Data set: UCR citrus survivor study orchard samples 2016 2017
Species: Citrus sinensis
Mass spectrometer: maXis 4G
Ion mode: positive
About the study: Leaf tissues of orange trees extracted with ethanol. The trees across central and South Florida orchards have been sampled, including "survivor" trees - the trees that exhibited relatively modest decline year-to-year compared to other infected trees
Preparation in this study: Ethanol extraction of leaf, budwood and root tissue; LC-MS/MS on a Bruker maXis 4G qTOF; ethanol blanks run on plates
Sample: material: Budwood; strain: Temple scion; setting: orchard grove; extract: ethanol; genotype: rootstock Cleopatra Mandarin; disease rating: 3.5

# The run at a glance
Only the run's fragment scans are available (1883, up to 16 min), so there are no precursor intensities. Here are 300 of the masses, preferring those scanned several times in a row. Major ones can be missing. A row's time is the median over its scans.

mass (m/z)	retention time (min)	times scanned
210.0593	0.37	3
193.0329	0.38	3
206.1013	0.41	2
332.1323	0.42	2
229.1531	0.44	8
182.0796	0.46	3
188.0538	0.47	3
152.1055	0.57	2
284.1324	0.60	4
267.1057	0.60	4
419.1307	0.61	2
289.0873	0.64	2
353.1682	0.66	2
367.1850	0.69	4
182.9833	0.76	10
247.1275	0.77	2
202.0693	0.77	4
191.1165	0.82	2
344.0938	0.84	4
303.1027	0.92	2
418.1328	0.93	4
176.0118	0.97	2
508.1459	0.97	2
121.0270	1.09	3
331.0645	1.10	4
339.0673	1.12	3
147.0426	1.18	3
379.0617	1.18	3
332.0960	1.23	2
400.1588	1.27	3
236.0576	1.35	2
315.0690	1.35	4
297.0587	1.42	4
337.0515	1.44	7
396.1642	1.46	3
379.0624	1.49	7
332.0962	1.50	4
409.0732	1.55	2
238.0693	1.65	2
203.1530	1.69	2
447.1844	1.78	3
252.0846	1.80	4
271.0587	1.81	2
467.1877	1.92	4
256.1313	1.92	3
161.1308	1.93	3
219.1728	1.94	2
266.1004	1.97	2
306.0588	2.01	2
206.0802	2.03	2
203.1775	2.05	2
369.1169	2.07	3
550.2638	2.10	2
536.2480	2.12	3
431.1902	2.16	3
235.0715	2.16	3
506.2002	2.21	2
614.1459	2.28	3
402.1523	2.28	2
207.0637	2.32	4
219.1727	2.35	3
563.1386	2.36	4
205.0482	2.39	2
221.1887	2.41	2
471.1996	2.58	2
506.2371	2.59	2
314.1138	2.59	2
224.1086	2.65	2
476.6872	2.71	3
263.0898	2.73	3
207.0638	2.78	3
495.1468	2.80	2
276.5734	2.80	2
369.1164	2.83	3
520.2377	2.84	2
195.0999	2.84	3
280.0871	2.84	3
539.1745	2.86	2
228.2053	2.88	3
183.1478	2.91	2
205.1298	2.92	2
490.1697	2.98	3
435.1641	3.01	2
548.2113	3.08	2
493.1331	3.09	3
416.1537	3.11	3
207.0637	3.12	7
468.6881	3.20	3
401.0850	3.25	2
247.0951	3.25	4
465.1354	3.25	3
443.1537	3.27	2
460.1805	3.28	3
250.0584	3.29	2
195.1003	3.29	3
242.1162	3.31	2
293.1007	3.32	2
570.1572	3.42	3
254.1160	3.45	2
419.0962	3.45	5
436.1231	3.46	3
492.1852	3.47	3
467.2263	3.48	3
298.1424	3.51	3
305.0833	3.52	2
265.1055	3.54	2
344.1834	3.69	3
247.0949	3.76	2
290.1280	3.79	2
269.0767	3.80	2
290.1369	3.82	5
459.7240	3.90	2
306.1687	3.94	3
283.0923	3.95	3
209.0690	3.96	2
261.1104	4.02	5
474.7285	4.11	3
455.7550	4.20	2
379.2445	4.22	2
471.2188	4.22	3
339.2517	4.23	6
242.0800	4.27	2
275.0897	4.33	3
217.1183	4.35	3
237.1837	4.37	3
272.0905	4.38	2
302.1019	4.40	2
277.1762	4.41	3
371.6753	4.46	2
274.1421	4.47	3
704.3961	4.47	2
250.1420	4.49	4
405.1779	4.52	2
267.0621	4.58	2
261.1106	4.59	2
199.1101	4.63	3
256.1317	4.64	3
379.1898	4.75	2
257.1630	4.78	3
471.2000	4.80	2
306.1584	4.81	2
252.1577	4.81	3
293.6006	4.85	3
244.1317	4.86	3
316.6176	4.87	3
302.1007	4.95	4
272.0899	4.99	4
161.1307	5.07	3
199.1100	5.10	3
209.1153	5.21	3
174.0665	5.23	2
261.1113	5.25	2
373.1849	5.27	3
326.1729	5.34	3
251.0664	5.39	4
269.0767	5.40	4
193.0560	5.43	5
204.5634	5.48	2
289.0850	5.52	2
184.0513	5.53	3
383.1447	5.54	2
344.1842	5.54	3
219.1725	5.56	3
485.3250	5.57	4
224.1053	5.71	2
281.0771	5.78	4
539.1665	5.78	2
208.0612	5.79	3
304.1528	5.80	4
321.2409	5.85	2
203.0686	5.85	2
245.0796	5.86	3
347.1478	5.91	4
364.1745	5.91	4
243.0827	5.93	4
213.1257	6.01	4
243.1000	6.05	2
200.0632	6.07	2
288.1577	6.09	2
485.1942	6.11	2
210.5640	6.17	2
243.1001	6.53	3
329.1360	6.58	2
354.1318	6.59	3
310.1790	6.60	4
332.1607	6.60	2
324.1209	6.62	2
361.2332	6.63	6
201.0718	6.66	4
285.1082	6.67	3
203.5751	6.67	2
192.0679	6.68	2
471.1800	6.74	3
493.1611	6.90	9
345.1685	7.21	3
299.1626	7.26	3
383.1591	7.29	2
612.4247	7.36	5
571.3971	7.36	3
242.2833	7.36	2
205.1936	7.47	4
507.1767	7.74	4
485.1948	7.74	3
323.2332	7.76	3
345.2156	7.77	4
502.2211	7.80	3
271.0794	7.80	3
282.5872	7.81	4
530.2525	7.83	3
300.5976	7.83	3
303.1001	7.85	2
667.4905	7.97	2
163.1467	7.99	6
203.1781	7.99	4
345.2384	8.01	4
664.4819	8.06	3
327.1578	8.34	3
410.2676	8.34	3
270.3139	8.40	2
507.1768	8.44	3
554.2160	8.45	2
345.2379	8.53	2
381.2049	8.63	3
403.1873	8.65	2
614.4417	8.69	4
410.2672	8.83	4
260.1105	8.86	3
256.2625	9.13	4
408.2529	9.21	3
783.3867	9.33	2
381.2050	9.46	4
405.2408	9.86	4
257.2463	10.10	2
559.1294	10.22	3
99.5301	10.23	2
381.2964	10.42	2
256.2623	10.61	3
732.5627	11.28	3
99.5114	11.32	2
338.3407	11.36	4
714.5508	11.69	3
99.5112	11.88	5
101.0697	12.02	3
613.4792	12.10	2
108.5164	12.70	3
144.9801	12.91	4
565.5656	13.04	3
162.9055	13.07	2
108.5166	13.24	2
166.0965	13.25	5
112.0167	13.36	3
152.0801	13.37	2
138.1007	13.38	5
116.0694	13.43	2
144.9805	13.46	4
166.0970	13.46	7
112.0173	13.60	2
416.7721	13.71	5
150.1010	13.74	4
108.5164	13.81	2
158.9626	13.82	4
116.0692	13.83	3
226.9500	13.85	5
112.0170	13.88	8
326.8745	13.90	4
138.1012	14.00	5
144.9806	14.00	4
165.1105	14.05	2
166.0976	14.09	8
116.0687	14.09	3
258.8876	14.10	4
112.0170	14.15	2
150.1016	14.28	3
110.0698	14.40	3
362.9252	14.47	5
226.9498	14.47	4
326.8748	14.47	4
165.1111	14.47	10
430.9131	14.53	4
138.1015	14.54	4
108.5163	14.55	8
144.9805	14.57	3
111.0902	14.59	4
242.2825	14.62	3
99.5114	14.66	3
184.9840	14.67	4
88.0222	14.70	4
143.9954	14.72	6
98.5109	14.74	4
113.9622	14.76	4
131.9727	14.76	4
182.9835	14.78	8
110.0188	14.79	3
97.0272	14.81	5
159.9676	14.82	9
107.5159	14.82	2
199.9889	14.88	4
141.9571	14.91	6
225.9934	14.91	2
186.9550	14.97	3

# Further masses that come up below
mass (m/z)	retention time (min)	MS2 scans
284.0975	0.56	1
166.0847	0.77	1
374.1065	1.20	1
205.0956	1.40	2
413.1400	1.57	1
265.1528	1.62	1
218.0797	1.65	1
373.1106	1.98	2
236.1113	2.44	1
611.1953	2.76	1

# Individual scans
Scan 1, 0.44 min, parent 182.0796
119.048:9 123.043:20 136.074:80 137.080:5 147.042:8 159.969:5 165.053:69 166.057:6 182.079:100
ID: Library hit: Tyrosine; C9H11NO3; [M+H]+; NC(Cc1ccc(O)cc1)C(=O)O. Regioisomers cannot be ruled out by MS2. Belongs to Organic acids and derivatives / Carboxylic acids and derivatives.
Assigned peaks: 182.079 C9H12NO3+ precursor | 165.053 C9H9O3+ loss of NH3 | 147.042 C9H7O2+ loss of H2O + NH3 | 136.074 C8H10NO+ loss of CH2O2 | 123.043 C7H7O2+ loss of C2H5NO | 119.048 C8H7O+ loss of CH5NO2

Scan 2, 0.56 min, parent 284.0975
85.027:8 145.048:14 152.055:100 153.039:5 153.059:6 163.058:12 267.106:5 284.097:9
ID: Tentatively Guanosine, Nc1nc2c(ncn2C2OC(CO)C(O)C2O)c(=O)[nH]1 or a related isomer (C10H13N5O5, [M+H]+). Class: Purine nucleosides.
Chance of each structure for C10H13N5O5 [M+H]+: Crotonoside, Nc1nc(O)nc2c1ncn2C1OC(CO)C(O)C1O: 5% | Guanosine, Nc1nc2c(ncn2C2OC(CO)C(O)C2O)c(=O)[nH]1: 5% | not listed: 90%
Assigned peaks: 284.097 C10H14N5O5+ precursor | 163.058 C6H11O5+ | 153.039 C5H5N4O2+ | 152.055 C5H6N5O+ | 85.027 C4H5O2+

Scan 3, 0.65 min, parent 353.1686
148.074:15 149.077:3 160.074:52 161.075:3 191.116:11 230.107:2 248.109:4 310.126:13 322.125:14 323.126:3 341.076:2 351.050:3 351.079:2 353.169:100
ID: Tentatively CNCCc1c[nH]c2ccc(OC3OC(CO)C(O)C(O)C3O)cc12 or a related isomer (C17H24N2O6, [M+H]+). Class: Organooxygen compounds.
Assigned peaks: 353.169 C17H25N2O6+ precursor | 322.125 C16H20NO6+ loss of CH5N | 310.126 C15H20NO6+ loss of C2H5N | 248.109 C10H18NO6+ | 191.116 C11H15N2O+ | 160.074 C10H10NO+ | 148.074 C9H10NO+

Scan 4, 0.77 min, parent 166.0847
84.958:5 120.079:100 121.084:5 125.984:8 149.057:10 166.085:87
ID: [M+H]+ of C9H11NO2; best candidate, uncertain: Phenylalanine, NC(Cc1ccccc1)C(=O)O. This scan alone may not settle the call.
Chance of each structure for C9H11NO2 [M+H]+: Phenylalanine, NC(Cc1ccccc1)C(=O)O: 55% | not listed: 45%
Assigned peaks: 166.085 C9H12NO2+ precursor | 120.079 C8H10N+ loss of CH2O2

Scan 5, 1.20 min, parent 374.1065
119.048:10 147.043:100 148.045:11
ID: [M+NH4]+ of C15H16O10; probably Coumaroyl + C6H9O8, O=C(C=Cc1ccc(O)cc1)OC(C(=O)O)C(O)C(O)C(O)C(=O)O or a near isomer.
Chance of each structure for C15H16O10 [M+NH4]+: Coumaroyl + C6H9O8, O=C(C=Cc1ccc(O)cc1)OC(C(=O)O)C(O)C(O)C(O)C(=O)O: 44% | O=C(C=Cc1ccc(OC(=O)C(O)CO)cc1)OOC(=O)C(O)CO: 3% | not listed: 53%
Assigned peaks: 147.043 C9H7O2+ | 119.048 C8H7O+

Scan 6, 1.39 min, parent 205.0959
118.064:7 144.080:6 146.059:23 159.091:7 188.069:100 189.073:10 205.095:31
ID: Neutral formula C11H12N2O2 ([M+H]+); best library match Tryptophan, SMILES NC(Cc1c[nH]c2ccccc12)C(=O)O. The isomer O=C(O)CNCc1c[nH]c2ccccc12 fits about as well. Compound class: Organoheterocyclic compounds > Indoles and derivatives.
Assigned peaks: 205.095 C11H13N2O2+ precursor | 188.069 C11H10NO2+ loss of NH3 | 159.091 C10H11N2+ loss of CH2O2 | 146.059 C9H8NO+ loss of C2H5NO | 144.080 C10H10N+ loss of CH3NO2 | 118.064 C8H8N+ loss of C3H5NO2

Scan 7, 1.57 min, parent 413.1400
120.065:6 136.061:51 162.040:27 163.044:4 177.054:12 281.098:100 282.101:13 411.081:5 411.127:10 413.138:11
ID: [M+H]+ of C15H20N6O8, probably N6-Threonylcarbamoyladenosine, CC(O)C(NC(=O)Nc1ncnc2c1ncn2C1OC(CO)C(O)C1O)C(=O)O. Class: Purine nucleosides.
Chance of each structure for C15H20N6O8 [M+H]+: N6-Threonylcarbamoyladenosine, CC(O)C(NC(=O)Nc1ncnc2c1ncn2C1OC(CO)C(O)C1O)C(=O)O: 71% | not listed: 29%
Assigned peaks: 413.138 C15H21N6O8+ precursor | 281.098 C10H13N6O4+ from *n1cnc2c(NC(=O)NC(C(=O)O)C(C)O)ncnc21 | 177.054 C10H9O3+ | 162.040 C6H4N5O+ | 136.061 C5H6N5+ protonated adenine | 120.065 C4H10NO3+ from *NC(C(=O)O)C(C)O

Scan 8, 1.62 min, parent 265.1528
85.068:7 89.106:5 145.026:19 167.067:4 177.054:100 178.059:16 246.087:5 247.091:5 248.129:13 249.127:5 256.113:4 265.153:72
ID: [M+H]+ of C14H20N2O3; probably Feruloylputrescine, COc1cc(C=CC(=O)NCCCCN)ccc1O or a near isomer.
Chance of each structure for C14H20N2O3 [M+H]+: Feruloylputrescine, COc1cc(C=CC(=O)NCCCCN)ccc1O: 43% | COc1ccc(C=CC(=O)NCCCCN)cc1O: 18% | not listed: 39%
Assigned peaks: 265.153 C14H21N2O3+ precursor | 177.054 C10H9O3+ loss of C4H12N2 | 167.067 C9H11O3+ loss of C5H10N2 | 145.026 C9H5O2+ | 89.106 C4H13N2+

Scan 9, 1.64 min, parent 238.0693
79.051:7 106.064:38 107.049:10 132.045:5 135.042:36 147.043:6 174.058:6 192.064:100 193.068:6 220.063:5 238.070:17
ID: [M+H]+ of C11H11NO5, probably 3-[[carboxy(phenyl)methyl]amino]-3-oxopropanoic acid, O=C(O)CC(=O)NC(C(=O)O)c1ccccc1. Class: Carboxylic acids and derivatives.
Chance of each structure for C11H11NO5 [M+H]+: 3-[[carboxy(phenyl)methyl]amino]-3-oxopropanoic acid, O=C(O)CC(=O)NC(C(=O)O)c1ccccc1: 72% | not listed: 28%
Assigned peaks: 238.070 C11H12NO5+ precursor | 192.064 C10H10NO3+ loss of CH2O2 | 147.043 C9H7O2+ loss of C2H5NO3 | 135.042 C8H7O2+ from *C(C(=O)O)c1ccccc1 | 107.049 C7H7O+ | 106.064 C7H8N+

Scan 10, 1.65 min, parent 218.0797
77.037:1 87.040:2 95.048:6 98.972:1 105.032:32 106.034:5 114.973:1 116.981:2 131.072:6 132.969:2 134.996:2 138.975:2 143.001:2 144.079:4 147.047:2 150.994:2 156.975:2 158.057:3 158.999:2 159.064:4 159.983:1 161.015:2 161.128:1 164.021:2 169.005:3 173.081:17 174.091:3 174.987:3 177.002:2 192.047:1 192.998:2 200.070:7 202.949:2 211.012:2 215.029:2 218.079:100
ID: [M+H]+ of C12H11NO3; best candidate, uncertain: 2-(1-methyl-4-oxoquinolin-2-yl)acetic acid, Cn1c(CC(=O)O)cc(=O)c2ccccc21. Class: Quinolines and derivatives.
Chance of each structure for C12H11NO3 [M+H]+: 2-(1-methyl-4-oxoquinolin-2-yl)acetic acid, Cn1c(CC(=O)O)cc(=O)c2ccccc21: 55% | 2-(1-methyl-2-oxoquinolin-4-yl)acetic acid, Cn1c(=O)cc(CC(=O)O)c2ccccc21: 6% | not listed: 39%
Assigned peaks: 218.079 C12H12NO3+ precursor | 200.070 C12H10NO2+ loss of H2O | 174.091 C11H12NO+ loss of CO2 | 144.079 C10H10N+ loss of C2H2O3 | 105.032 C7H5O+ | 95.048 C6H7O+ | 77.037 C6H5+

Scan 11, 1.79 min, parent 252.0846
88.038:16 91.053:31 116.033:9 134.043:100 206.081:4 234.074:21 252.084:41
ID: Level 2: Phenylacetylaspartic acid | C12H13NO5 | [M+H]+ | O=C(O)CC(NC(=O)Cc1ccccc1)C(=O)O. (Carboxylic acids and derivatives).
Assigned peaks: 252.084 C12H14NO5+ precursor | 234.074 C12H12NO4+ loss of H2O | 206.081 C11H12NO3+ loss of CH2O2 | 134.043 C4H8NO4+ from *NC(CC(=O)O)C(=O)O | 116.033 C4H6NO3+ | 91.053 C7H7+ benzyl/tropylium | 88.038 C3H6NO2+

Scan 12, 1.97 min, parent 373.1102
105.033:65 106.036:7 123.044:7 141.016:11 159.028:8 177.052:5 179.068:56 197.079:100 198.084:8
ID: Tentative: 6-(3-benzoyloxy-2-hydroxypropoxy)-3,4,5-trihydroxyoxane-2-carboxylic acid (C16H20O10, [M+H]+), O=C(OCC(O)COC1OC(C(=O)O)C(O)C(O)C1O)c1ccccc1, or a close isomer. Belongs to Organooxygen compounds.
Assigned peaks: 197.079 C10H13O4+ | 179.068 C10H11O3+ | 177.052 C10H9O3+ | 159.028 C6H7O5+ | 141.016 C6H5O4+ | 123.044 C7H7O2+ | 105.033 C7H5O+

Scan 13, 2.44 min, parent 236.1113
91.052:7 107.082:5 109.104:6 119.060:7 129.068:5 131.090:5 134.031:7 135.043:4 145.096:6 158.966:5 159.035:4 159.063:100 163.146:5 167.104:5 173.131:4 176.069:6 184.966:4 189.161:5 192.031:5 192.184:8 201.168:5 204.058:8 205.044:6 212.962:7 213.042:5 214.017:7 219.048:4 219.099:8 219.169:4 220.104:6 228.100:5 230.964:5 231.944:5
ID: [M+NH4]+ of C9H14O6, probably triacetin, CC(=O)OCC(COC(C)=O)OC(C)=O. This scan alone may not settle the call.
Chance of each structure for C9H14O6 [M+NH4]+: triacetin, CC(=O)OCC(COC(C)=O)OC(C)=O: 83% | not listed: 17%
Assigned peaks: 159.063 C7H11O4+ loss of C2H7NO2 | 135.043 C8H7O2+ | 91.052 C7H7+

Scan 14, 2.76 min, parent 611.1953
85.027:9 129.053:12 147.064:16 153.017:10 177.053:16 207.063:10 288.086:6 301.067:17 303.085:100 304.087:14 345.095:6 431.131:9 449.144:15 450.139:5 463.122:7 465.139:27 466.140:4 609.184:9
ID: Formula C28H34O15, ion [M+H]+. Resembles Hesperidin (C1C(=O)c2c(O)cc(OC3OC(COC4OC(C)C(O)C(O)C4O)C(O)C(O)C3O)cc2OC1c1ccc(OC)c(O)c1) but not peak for peak; possibly an isomer. The spectrum does not separate it from 7-[(2-O-alpha-L-Rhamnopyranosyl-beta-D-glucopyranosyl)oxy]-4',5-dihydroxy-3'-methoxyflavanone (COc1cc(C2CC(=O)c3c(O)cc(OC4OC(CO)C(O)C(O)C4OC4OC(C)C(O)C(O)C4O)cc3O2)ccc1O). Belongs to Phenylpropanoids and polyketides > Flavonoids.
Assigned peaks: 431.131 C22H23O9+ | 345.095 C18H17O7+ | 303.085 C16H15O6+ | 177.053 C10H9O3+ | 153.017 C7H5O4+ | 147.064 C6H11O4+ | 129.053 C6H9O3+ | 85.027 C4H5O2+

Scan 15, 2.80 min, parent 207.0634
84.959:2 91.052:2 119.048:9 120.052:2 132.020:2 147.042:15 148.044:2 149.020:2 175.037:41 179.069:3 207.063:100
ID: [M+H-H2O]+ of C11H12O5: Sinapic acid, COc1cc(C=CC(=O)O)cc(OC)c1O, or an isomer much like it. Class: Cinnamic acids and derivatives.
Chance of each structure for C11H12O5 [M+H-H2O]+: Sinapic acid, COc1cc(C=CC(=O)O)cc(OC)c1O: 41% | not listed: 59%
Assigned peaks: 207.063 C11H11O4+ precursor | 179.069 C10H11O3+ loss of CO | 175.037 C10H7O3+ loss of CH4O | 147.042 C9H7O2+ loss of C2H4O2 | 119.048 C8H7O+ loss of C3H4O3

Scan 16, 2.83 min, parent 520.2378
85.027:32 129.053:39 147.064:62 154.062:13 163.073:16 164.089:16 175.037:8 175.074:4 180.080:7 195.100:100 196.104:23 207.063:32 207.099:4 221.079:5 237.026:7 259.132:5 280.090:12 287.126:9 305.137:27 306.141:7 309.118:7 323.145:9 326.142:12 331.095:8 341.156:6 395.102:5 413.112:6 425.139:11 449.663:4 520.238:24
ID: Tentatively C=CCc1cc(OC)c(OC2OC(COC3OC(C)C(O)C(O)C3O)C(O)C(O)C2O)c(OC)c1 or a related isomer (C23H34O12, [M+NH4]+).
Chance of each structure for C23H34O12 [M+NH4]+: C=CCc1cc(OC)c(OC2OC(COC3OC(C)C(O)C(O)C3O)C(O)C(O)C2O)c(OC)c1: 37% | not listed: 63%
Assigned peaks: 520.238 C23H38NO12+ precursor | 425.139 C20H25O10+ | 341.156 C17H25O7+ | 326.142 C12H24NO9+ | 323.145 C17H23O6+ | 259.132 C16H19O3+ | 221.079 C12H13O4+ | 207.099 C12H15O3+ | 207.063 C11H11O4+ | 195.100 C11H15O3+ | 180.080 C13H10N+ | 175.074 C11H11O2+ | 175.037 C10H7O3+ | 164.089 C6H14NO4+ | 163.073 C10H11O2+ | 147.064 C6H11O4+ | 129.053 C6H9O3+ | 85.027 C4H5O2+

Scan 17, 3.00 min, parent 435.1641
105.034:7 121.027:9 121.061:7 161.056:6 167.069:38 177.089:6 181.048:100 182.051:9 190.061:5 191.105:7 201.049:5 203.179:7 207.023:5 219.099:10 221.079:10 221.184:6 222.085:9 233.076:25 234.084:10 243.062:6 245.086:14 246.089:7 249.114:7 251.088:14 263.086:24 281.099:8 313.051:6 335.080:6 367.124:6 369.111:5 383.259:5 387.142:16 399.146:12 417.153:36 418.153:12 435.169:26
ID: [M+H]+ of C22H26O9; best candidate, uncertain: Ciwujiatone, COc1cc(C(=O)C2COC(c3cc(OC)c(O)c(OC)c3)C2CO)cc(OC)c1O. Class: Furanoid lignans.
Chance of each structure for C22H26O9 [M+H]+: Ciwujiatone, COc1cc(C(=O)C2COC(c3cc(OC)c(O)c(OC)c3)C2CO)cc(OC)c1O: 56% | not listed: 44%
Assigned peaks: 417.153 C22H25O8+ loss of H2O | 387.142 C21H23O7+ loss of CH4O2 | 313.051 C13H13O9+ | 281.099 C14H17O6+ | 251.088 C13H15O5+ | 245.086 C7H17O9+ | 243.062 C14H11O4+ | 221.079 C12H13O4+ | 219.099 C13H15O3+ | 203.179 C15H23+ | 191.105 C12H15O2+ | 181.048 C9H9O4+ | 177.089 C11H13O2+ | 167.069 C9H11O3+ | 121.027 C7H5O2+ | 105.034 C7H5O+

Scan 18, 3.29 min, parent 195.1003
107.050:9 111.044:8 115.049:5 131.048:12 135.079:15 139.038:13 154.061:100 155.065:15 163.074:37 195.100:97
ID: Tentative: 4-Allyl-2,6-dimethoxyphenol (C11H14O3, [M+H]+), COc1cc(CC=C)cc(OC)c1O, or a close isomer. Class: Benzenoids / Phenols.
Assigned peaks: 195.100 C11H15O3+ precursor | 163.074 C10H11O2+ loss of CH4O | 139.038 C7H7O3+ loss of C4H8 | 135.079 C9H11O+ loss of C2H4O2 | 131.048 C9H7O+ | 111.044 C6H7O2+ loss of C5H8O | 107.050 C7H7O+ loss of C4H8O2

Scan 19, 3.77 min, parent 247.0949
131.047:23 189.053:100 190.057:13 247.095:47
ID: Tentatively 7-methoxy-8-(3-oxobutyl)chromen-2-one, COc1ccc2ccc(=O)oc2c1CCC(C)=O or a related isomer (C14H14O4, [M+H]+). Class: Coumarins and derivatives.
Chance of each structure for C14H14O4 [M+H]+: 7-methoxy-8-(3-oxobutyl)chromen-2-one, COc1ccc2ccc(=O)oc2c1CCC(C)=O: 42% | not listed: 58%
Assigned peaks: 247.095 C14H15O4+ precursor | 189.053 C11H9O3+ loss of C3H6O | 131.047 C9H7O+

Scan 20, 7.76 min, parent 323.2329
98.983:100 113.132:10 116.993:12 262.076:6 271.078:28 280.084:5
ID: [M+H]+ of C16H35O4P; best candidate, uncertain: Bis(2-ethylhexyl) phosphate, CCCCC(CC)COP(=O)(O)OCC(CC)CCCC. Class: Organic phosphoric acids and derivatives.
Chance of each structure for C16H35O4P [M+H]+: Bis(2-ethylhexyl) phosphate, CCCCC(CC)COP(=O)(O)OCC(CC)CCCC: 61% | not listed: 39%
Assigned peaks: 113.132 C8H17+ | 98.983 H4O4P+

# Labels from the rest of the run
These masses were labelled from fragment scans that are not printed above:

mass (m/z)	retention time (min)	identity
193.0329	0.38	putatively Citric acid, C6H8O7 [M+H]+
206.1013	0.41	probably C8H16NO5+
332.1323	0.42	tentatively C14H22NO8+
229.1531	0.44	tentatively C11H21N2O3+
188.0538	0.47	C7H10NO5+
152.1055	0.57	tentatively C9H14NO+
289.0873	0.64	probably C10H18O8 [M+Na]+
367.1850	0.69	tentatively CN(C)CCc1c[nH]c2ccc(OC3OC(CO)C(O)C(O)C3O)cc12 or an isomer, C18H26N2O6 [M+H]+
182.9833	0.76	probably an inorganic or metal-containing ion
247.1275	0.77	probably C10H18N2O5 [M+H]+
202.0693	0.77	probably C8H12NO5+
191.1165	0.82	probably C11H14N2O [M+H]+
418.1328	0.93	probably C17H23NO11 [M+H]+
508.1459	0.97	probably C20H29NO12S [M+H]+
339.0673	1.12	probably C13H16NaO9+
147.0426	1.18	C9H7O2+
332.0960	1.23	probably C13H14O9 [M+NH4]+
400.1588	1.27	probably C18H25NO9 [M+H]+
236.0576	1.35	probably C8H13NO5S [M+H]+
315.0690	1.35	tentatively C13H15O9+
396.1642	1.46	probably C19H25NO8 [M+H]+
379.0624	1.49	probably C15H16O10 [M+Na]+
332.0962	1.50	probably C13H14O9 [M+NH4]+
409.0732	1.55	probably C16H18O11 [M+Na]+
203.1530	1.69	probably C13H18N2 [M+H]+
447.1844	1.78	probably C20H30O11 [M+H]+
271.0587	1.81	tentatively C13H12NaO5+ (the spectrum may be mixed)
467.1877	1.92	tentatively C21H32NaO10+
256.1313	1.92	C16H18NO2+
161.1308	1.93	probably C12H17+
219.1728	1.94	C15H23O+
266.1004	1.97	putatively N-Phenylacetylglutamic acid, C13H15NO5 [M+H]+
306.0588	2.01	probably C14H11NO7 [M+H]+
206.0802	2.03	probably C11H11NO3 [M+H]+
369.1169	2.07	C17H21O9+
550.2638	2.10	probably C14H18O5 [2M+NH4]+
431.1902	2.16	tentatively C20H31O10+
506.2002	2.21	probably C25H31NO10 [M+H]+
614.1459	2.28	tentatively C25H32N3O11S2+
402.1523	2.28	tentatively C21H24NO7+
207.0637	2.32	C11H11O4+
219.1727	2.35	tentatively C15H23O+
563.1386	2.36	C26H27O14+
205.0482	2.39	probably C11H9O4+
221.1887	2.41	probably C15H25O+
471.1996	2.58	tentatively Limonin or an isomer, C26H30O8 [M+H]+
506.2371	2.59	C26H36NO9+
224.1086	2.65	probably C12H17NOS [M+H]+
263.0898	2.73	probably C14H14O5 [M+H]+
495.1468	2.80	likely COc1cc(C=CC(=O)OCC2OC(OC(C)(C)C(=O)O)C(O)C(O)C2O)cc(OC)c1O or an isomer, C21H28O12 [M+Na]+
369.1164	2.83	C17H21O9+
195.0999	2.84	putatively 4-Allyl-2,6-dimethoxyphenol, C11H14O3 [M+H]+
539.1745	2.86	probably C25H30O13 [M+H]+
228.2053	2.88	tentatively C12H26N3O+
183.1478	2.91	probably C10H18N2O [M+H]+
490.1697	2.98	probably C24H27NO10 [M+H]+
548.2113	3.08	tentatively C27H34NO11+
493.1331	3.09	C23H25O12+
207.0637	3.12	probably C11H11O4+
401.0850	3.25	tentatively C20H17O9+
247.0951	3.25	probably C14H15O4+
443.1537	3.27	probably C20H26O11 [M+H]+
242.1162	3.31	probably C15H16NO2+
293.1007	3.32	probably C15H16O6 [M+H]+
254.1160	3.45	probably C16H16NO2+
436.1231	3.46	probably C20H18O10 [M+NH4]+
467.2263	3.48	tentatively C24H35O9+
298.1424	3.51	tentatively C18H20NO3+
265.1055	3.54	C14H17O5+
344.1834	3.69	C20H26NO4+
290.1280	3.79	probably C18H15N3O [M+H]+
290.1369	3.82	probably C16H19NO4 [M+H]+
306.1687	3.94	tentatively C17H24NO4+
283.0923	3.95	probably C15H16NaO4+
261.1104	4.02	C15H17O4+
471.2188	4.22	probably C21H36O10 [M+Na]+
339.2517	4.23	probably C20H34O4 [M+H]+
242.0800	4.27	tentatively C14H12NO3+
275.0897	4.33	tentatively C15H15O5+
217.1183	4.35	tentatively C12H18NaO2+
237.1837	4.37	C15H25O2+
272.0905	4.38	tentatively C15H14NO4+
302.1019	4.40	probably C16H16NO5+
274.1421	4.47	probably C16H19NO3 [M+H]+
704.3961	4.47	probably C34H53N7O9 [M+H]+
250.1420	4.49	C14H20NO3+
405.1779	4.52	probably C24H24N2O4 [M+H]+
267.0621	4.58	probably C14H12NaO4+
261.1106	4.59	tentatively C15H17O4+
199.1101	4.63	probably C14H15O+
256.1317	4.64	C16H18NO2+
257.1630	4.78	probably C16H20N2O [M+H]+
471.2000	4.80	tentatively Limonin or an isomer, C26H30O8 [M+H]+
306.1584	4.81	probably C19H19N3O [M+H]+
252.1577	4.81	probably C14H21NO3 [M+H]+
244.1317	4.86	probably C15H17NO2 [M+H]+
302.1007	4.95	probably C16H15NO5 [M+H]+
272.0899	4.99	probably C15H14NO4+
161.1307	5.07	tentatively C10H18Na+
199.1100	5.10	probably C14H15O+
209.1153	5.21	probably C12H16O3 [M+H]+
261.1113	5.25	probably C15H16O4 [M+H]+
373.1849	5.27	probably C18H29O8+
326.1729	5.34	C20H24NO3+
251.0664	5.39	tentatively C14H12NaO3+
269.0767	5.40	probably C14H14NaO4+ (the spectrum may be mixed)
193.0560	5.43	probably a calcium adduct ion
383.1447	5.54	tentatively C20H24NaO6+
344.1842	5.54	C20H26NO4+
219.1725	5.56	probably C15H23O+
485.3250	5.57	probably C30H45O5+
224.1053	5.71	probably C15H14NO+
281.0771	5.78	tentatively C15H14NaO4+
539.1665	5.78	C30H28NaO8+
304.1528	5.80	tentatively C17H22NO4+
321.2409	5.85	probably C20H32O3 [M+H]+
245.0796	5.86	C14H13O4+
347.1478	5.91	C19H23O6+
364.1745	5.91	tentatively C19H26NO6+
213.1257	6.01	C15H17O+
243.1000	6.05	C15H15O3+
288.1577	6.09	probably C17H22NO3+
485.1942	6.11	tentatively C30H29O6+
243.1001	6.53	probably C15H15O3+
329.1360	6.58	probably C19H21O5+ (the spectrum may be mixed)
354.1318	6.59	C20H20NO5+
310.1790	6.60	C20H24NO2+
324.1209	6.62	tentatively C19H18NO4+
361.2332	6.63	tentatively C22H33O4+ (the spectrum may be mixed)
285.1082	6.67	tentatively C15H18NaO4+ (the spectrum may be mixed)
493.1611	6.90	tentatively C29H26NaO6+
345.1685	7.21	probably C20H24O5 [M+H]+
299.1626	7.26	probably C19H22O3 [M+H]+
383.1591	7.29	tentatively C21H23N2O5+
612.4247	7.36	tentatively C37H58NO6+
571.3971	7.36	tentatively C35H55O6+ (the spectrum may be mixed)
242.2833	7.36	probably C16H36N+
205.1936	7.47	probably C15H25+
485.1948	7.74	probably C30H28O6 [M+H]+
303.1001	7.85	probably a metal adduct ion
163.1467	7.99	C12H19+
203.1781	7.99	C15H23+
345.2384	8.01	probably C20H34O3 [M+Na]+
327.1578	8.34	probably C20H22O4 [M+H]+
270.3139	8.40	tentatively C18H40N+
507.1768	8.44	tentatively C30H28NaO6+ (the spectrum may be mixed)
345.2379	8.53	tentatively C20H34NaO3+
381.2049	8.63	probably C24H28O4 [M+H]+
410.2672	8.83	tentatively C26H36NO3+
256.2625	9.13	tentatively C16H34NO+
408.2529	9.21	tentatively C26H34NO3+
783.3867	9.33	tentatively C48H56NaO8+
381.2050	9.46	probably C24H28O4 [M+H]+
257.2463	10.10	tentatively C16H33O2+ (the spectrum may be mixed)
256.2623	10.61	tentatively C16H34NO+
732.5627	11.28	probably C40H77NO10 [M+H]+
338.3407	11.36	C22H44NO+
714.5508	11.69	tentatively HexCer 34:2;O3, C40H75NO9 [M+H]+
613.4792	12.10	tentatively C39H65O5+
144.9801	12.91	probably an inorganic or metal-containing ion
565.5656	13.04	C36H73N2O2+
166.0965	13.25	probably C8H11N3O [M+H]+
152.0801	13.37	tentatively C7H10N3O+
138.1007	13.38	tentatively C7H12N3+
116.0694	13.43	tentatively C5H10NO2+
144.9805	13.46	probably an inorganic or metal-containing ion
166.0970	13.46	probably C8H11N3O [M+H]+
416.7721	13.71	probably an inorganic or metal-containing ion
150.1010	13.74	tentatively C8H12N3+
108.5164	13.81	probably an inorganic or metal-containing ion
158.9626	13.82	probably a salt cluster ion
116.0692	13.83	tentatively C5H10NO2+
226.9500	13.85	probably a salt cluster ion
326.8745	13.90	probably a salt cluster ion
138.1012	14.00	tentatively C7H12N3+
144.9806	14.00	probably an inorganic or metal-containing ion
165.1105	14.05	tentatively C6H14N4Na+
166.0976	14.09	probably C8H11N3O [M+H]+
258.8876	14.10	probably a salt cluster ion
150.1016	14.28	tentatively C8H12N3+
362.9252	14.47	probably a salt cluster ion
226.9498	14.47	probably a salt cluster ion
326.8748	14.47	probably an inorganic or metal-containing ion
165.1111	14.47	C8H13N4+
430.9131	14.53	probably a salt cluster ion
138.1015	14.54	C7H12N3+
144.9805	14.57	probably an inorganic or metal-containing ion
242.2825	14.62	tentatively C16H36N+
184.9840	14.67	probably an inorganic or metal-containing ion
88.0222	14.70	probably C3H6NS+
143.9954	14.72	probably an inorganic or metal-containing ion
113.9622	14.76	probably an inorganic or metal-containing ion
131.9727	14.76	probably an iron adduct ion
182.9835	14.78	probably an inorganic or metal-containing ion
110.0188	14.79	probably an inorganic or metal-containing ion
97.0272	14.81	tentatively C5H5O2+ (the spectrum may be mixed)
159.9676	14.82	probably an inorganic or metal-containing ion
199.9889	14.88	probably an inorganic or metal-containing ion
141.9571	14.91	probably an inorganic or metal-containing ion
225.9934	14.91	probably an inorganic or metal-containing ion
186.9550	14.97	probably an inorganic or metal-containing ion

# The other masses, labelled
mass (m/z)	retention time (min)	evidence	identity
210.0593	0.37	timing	probably [M+NH4]+ of the molecule that gives 193.0329 (putatively Citric acid)
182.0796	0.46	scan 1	putatively Tyrosine, C9H11NO3 [M+H]+
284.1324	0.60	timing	probably [M+NH4]+ of the molecule that gives 289.0873 (C10H18O8)
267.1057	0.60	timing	probably [M+H]+ of the molecule that gives 289.0873 (C10H18O8)
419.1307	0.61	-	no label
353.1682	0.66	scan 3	tentatively CNCCc1c[nH]c2ccc(OC3OC(CO)C(O)C(O)C3O)cc12 or an isomer, C17H24N2O6 [M+H]+
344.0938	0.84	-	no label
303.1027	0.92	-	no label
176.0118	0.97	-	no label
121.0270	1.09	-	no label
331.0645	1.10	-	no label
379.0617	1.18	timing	probably [M+Na]+ of the molecule that gives 374.1065 (likely Coumaroyl + C6H9O8 or an isomer)
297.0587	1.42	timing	probably [M+H-H2O]+ of the molecule that gives 332.0962 (C13H14O9)
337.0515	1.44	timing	probably [M+Na]+ of the molecule that gives 332.0962 (C13H14O9)
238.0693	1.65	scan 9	likely 3-[[carboxy(phenyl)methyl]amino]-3-oxopropanoic acid, C11H11NO5 [M+H]+
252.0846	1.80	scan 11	putatively Phenylacetylaspartic acid, C12H13NO5 [M+H]+
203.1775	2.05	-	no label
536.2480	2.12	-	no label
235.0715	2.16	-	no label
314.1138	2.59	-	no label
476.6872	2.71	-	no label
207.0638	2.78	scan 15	Sinapic acid or an isomer, C11H12O5 [M+H-H2O]+
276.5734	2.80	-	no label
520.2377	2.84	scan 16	tentatively C=CCc1cc(OC)c(OC2OC(COC3OC(C)C(O)C(O)C3O)C(O)C(O)C2O)c(OC)c1 or an isomer, C23H34O12 [M+NH4]+
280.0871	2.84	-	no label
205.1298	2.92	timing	probably [M+Na]+ of the molecule that gives 183.1478 (C10H18N2O)
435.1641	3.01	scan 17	tentatively Ciwujiatone, C22H26O9 [M+H]+
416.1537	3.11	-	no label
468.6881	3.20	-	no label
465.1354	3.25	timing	probably [M+Na]+ of the molecule that gives 443.1537 (C20H26O11)
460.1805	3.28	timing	probably [M+NH4]+ of the molecule that gives 443.1537 (C20H26O11)
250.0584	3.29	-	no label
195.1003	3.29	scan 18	tentatively 4-Allyl-2,6-dimethoxyphenol or an isomer, C11H14O3 [M+H]+
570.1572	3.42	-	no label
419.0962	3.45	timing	probably [M+H]+ of the molecule that gives 436.1231 (C20H18O10)
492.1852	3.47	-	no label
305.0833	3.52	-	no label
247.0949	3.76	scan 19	tentatively 7-methoxy-8-(3-oxobutyl)chromen-2-one or an isomer, C14H14O4 [M+H]+
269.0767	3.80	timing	probably [M+Na]+ of the molecule that gives 247.0949 (tentatively 7-methoxy-8-(3-oxobutyl)chromen-2-one or an isomer)
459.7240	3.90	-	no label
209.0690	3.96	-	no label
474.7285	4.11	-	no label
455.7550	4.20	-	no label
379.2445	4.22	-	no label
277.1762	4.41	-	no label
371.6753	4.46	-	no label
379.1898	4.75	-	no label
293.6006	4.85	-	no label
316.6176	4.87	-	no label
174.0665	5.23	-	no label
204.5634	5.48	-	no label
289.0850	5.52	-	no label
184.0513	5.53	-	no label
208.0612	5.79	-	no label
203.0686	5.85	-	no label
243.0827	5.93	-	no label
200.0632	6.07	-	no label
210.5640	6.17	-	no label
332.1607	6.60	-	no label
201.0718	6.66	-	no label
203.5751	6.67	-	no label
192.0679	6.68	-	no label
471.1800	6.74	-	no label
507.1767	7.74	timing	probably [M+Na]+ of the molecule that gives 485.1948 (C30H28O6)
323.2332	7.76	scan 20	tentatively Bis(2-ethylhexyl) phosphate, C16H35O4P [M+H]+, usually a lab contaminant
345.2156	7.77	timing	probably [M+Na]+ of the molecule that gives 323.2332 (tentatively Bis(2-ethylhexyl) phosphate), usually a lab contaminant
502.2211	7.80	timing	probably [M+NH4]+ of the molecule that gives 485.1948 (C30H28O6)
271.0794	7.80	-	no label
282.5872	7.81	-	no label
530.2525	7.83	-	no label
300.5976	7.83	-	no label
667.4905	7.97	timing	probably [2M+Na]+ of the molecule that gives 345.2384 (C20H34O3)
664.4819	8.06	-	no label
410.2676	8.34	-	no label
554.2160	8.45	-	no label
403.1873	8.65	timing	probably [M+Na]+ of the molecule that gives 381.2049 (C24H28O4)
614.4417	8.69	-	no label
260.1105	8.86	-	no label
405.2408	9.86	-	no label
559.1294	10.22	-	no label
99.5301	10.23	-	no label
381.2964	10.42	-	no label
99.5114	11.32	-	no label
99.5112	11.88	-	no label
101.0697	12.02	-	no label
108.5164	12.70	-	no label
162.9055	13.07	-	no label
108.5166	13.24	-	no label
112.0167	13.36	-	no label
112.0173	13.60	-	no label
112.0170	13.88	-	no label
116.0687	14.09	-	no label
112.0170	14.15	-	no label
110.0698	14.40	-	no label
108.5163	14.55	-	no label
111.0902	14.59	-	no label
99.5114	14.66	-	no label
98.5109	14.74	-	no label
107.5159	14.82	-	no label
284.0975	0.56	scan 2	tentatively Guanosine or an isomer, C10H13N5O5 [M+H]+
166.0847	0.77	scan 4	tentatively Phenylalanine, C9H11NO2 [M+H]+
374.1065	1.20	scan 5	likely Coumaroyl + C6H9O8 or an isomer, C15H16O10 [M+NH4]+
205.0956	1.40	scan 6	putatively Tryptophan or an isomer, C11H12N2O2 [M+H]+
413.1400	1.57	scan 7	likely N6-Threonylcarbamoyladenosine, C15H20N6O8 [M+H]+
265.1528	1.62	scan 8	likely Feruloylputrescine or an isomer, C14H20N2O3 [M+H]+
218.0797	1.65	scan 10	tentatively 2-(1-methyl-4-oxoquinolin-2-yl)acetic acid, C12H11NO3 [M+H]+
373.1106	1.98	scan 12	tentatively 6-(3-benzoyloxy-2-hydroxypropoxy)-3,4,5-trihydroxyoxane-2-carboxylic acid or an isomer, C16H20O10 [M+H]+
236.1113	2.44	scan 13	likely triacetin, C9H14O6 [M+NH4]+
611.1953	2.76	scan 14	tentatively Hesperidin or an isomer, C28H34O15 [M+H]+

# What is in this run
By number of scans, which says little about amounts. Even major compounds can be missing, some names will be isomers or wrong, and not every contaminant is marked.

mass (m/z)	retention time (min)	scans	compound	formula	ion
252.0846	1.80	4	putatively Phenylacetylaspartic acid	C12H13NO5	[M+H]+
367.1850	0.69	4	tentatively CN(C)CCc1c[nH]c2ccc(OC3OC(CO)C(O)C(O)C3O)cc12 or an isomer	C18H26N2O6	[M+H]+
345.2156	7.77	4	tentatively Bis(2-ethylhexyl) phosphate, usually a lab contaminant	C16H35O4P	probably [M+Na]+
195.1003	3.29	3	tentatively 4-Allyl-2,6-dimethoxyphenol or an isomer	C11H14O3	[M+H]+
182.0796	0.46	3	putatively Tyrosine	C9H11NO3	[M+H]+
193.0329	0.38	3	putatively Citric acid	C6H8O7	[M+H]+
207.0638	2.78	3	Sinapic acid or an isomer	C11H12O5	[M+H-H2O]+
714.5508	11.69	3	tentatively HexCer 34:2;O3	C40H75NO9	[M+H]+
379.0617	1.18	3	likely Coumaroyl + C6H9O8 or an isomer	C15H16O10	probably [M+Na]+
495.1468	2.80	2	likely COc1cc(C=CC(=O)OCC2OC(OC(C)(C)C(=O)O)C(O)C(O)C2O)cc(OC)c1O or an isomer	C21H28O12	[M+Na]+
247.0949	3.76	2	tentatively 7-methoxy-8-(3-oxobutyl)chromen-2-one or an isomer	C14H14O4	[M+H]+
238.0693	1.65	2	likely 3-[[carboxy(phenyl)methyl]amino]-3-oxopropanoic acid	C11H11NO5	[M+H]+
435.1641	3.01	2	tentatively Ciwujiatone	C22H26O9	[M+H]+
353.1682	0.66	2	tentatively CNCCc1c[nH]c2ccc(OC3OC(CO)C(O)C(O)C3O)cc12 or an isomer	C17H24N2O6	[M+H]+
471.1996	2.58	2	tentatively Limonin or an isomer	C26H30O8	[M+H]+
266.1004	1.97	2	putatively N-Phenylacetylglutamic acid	C13H15NO5	[M+H]+
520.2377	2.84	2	tentatively C=CCc1cc(OC)c(OC2OC(COC3OC(C)C(O)C(O)C3O)C(O)C(O)C2O)c(OC)c1 or an isomer	C23H34O12	[M+NH4]+
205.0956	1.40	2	putatively Tryptophan or an isomer	C11H12N2O2	[M+H]+
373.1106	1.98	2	tentatively 6-(3-benzoyloxy-2-hydroxypropoxy)-3,4,5-trihydroxyoxane-2-carboxylic acid or an isomer	C16H20O10	[M+H]+
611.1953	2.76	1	tentatively Hesperidin or an isomer	C28H34O15	[M+H]+
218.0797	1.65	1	tentatively 2-(1-methyl-4-oxoquinolin-2-yl)acetic acid	C12H11NO3	[M+H]+
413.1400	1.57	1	likely N6-Threonylcarbamoyladenosine	C15H20N6O8	[M+H]+
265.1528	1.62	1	likely Feruloylputrescine or an isomer	C14H20N2O3	[M+H]+
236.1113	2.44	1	likely triacetin	C9H14O6	[M+NH4]+
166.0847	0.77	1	tentatively Phenylalanine	C9H11NO2	[M+H]+
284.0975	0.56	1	tentatively Guanosine or an isomer	C10H13N5O5	[M+H]+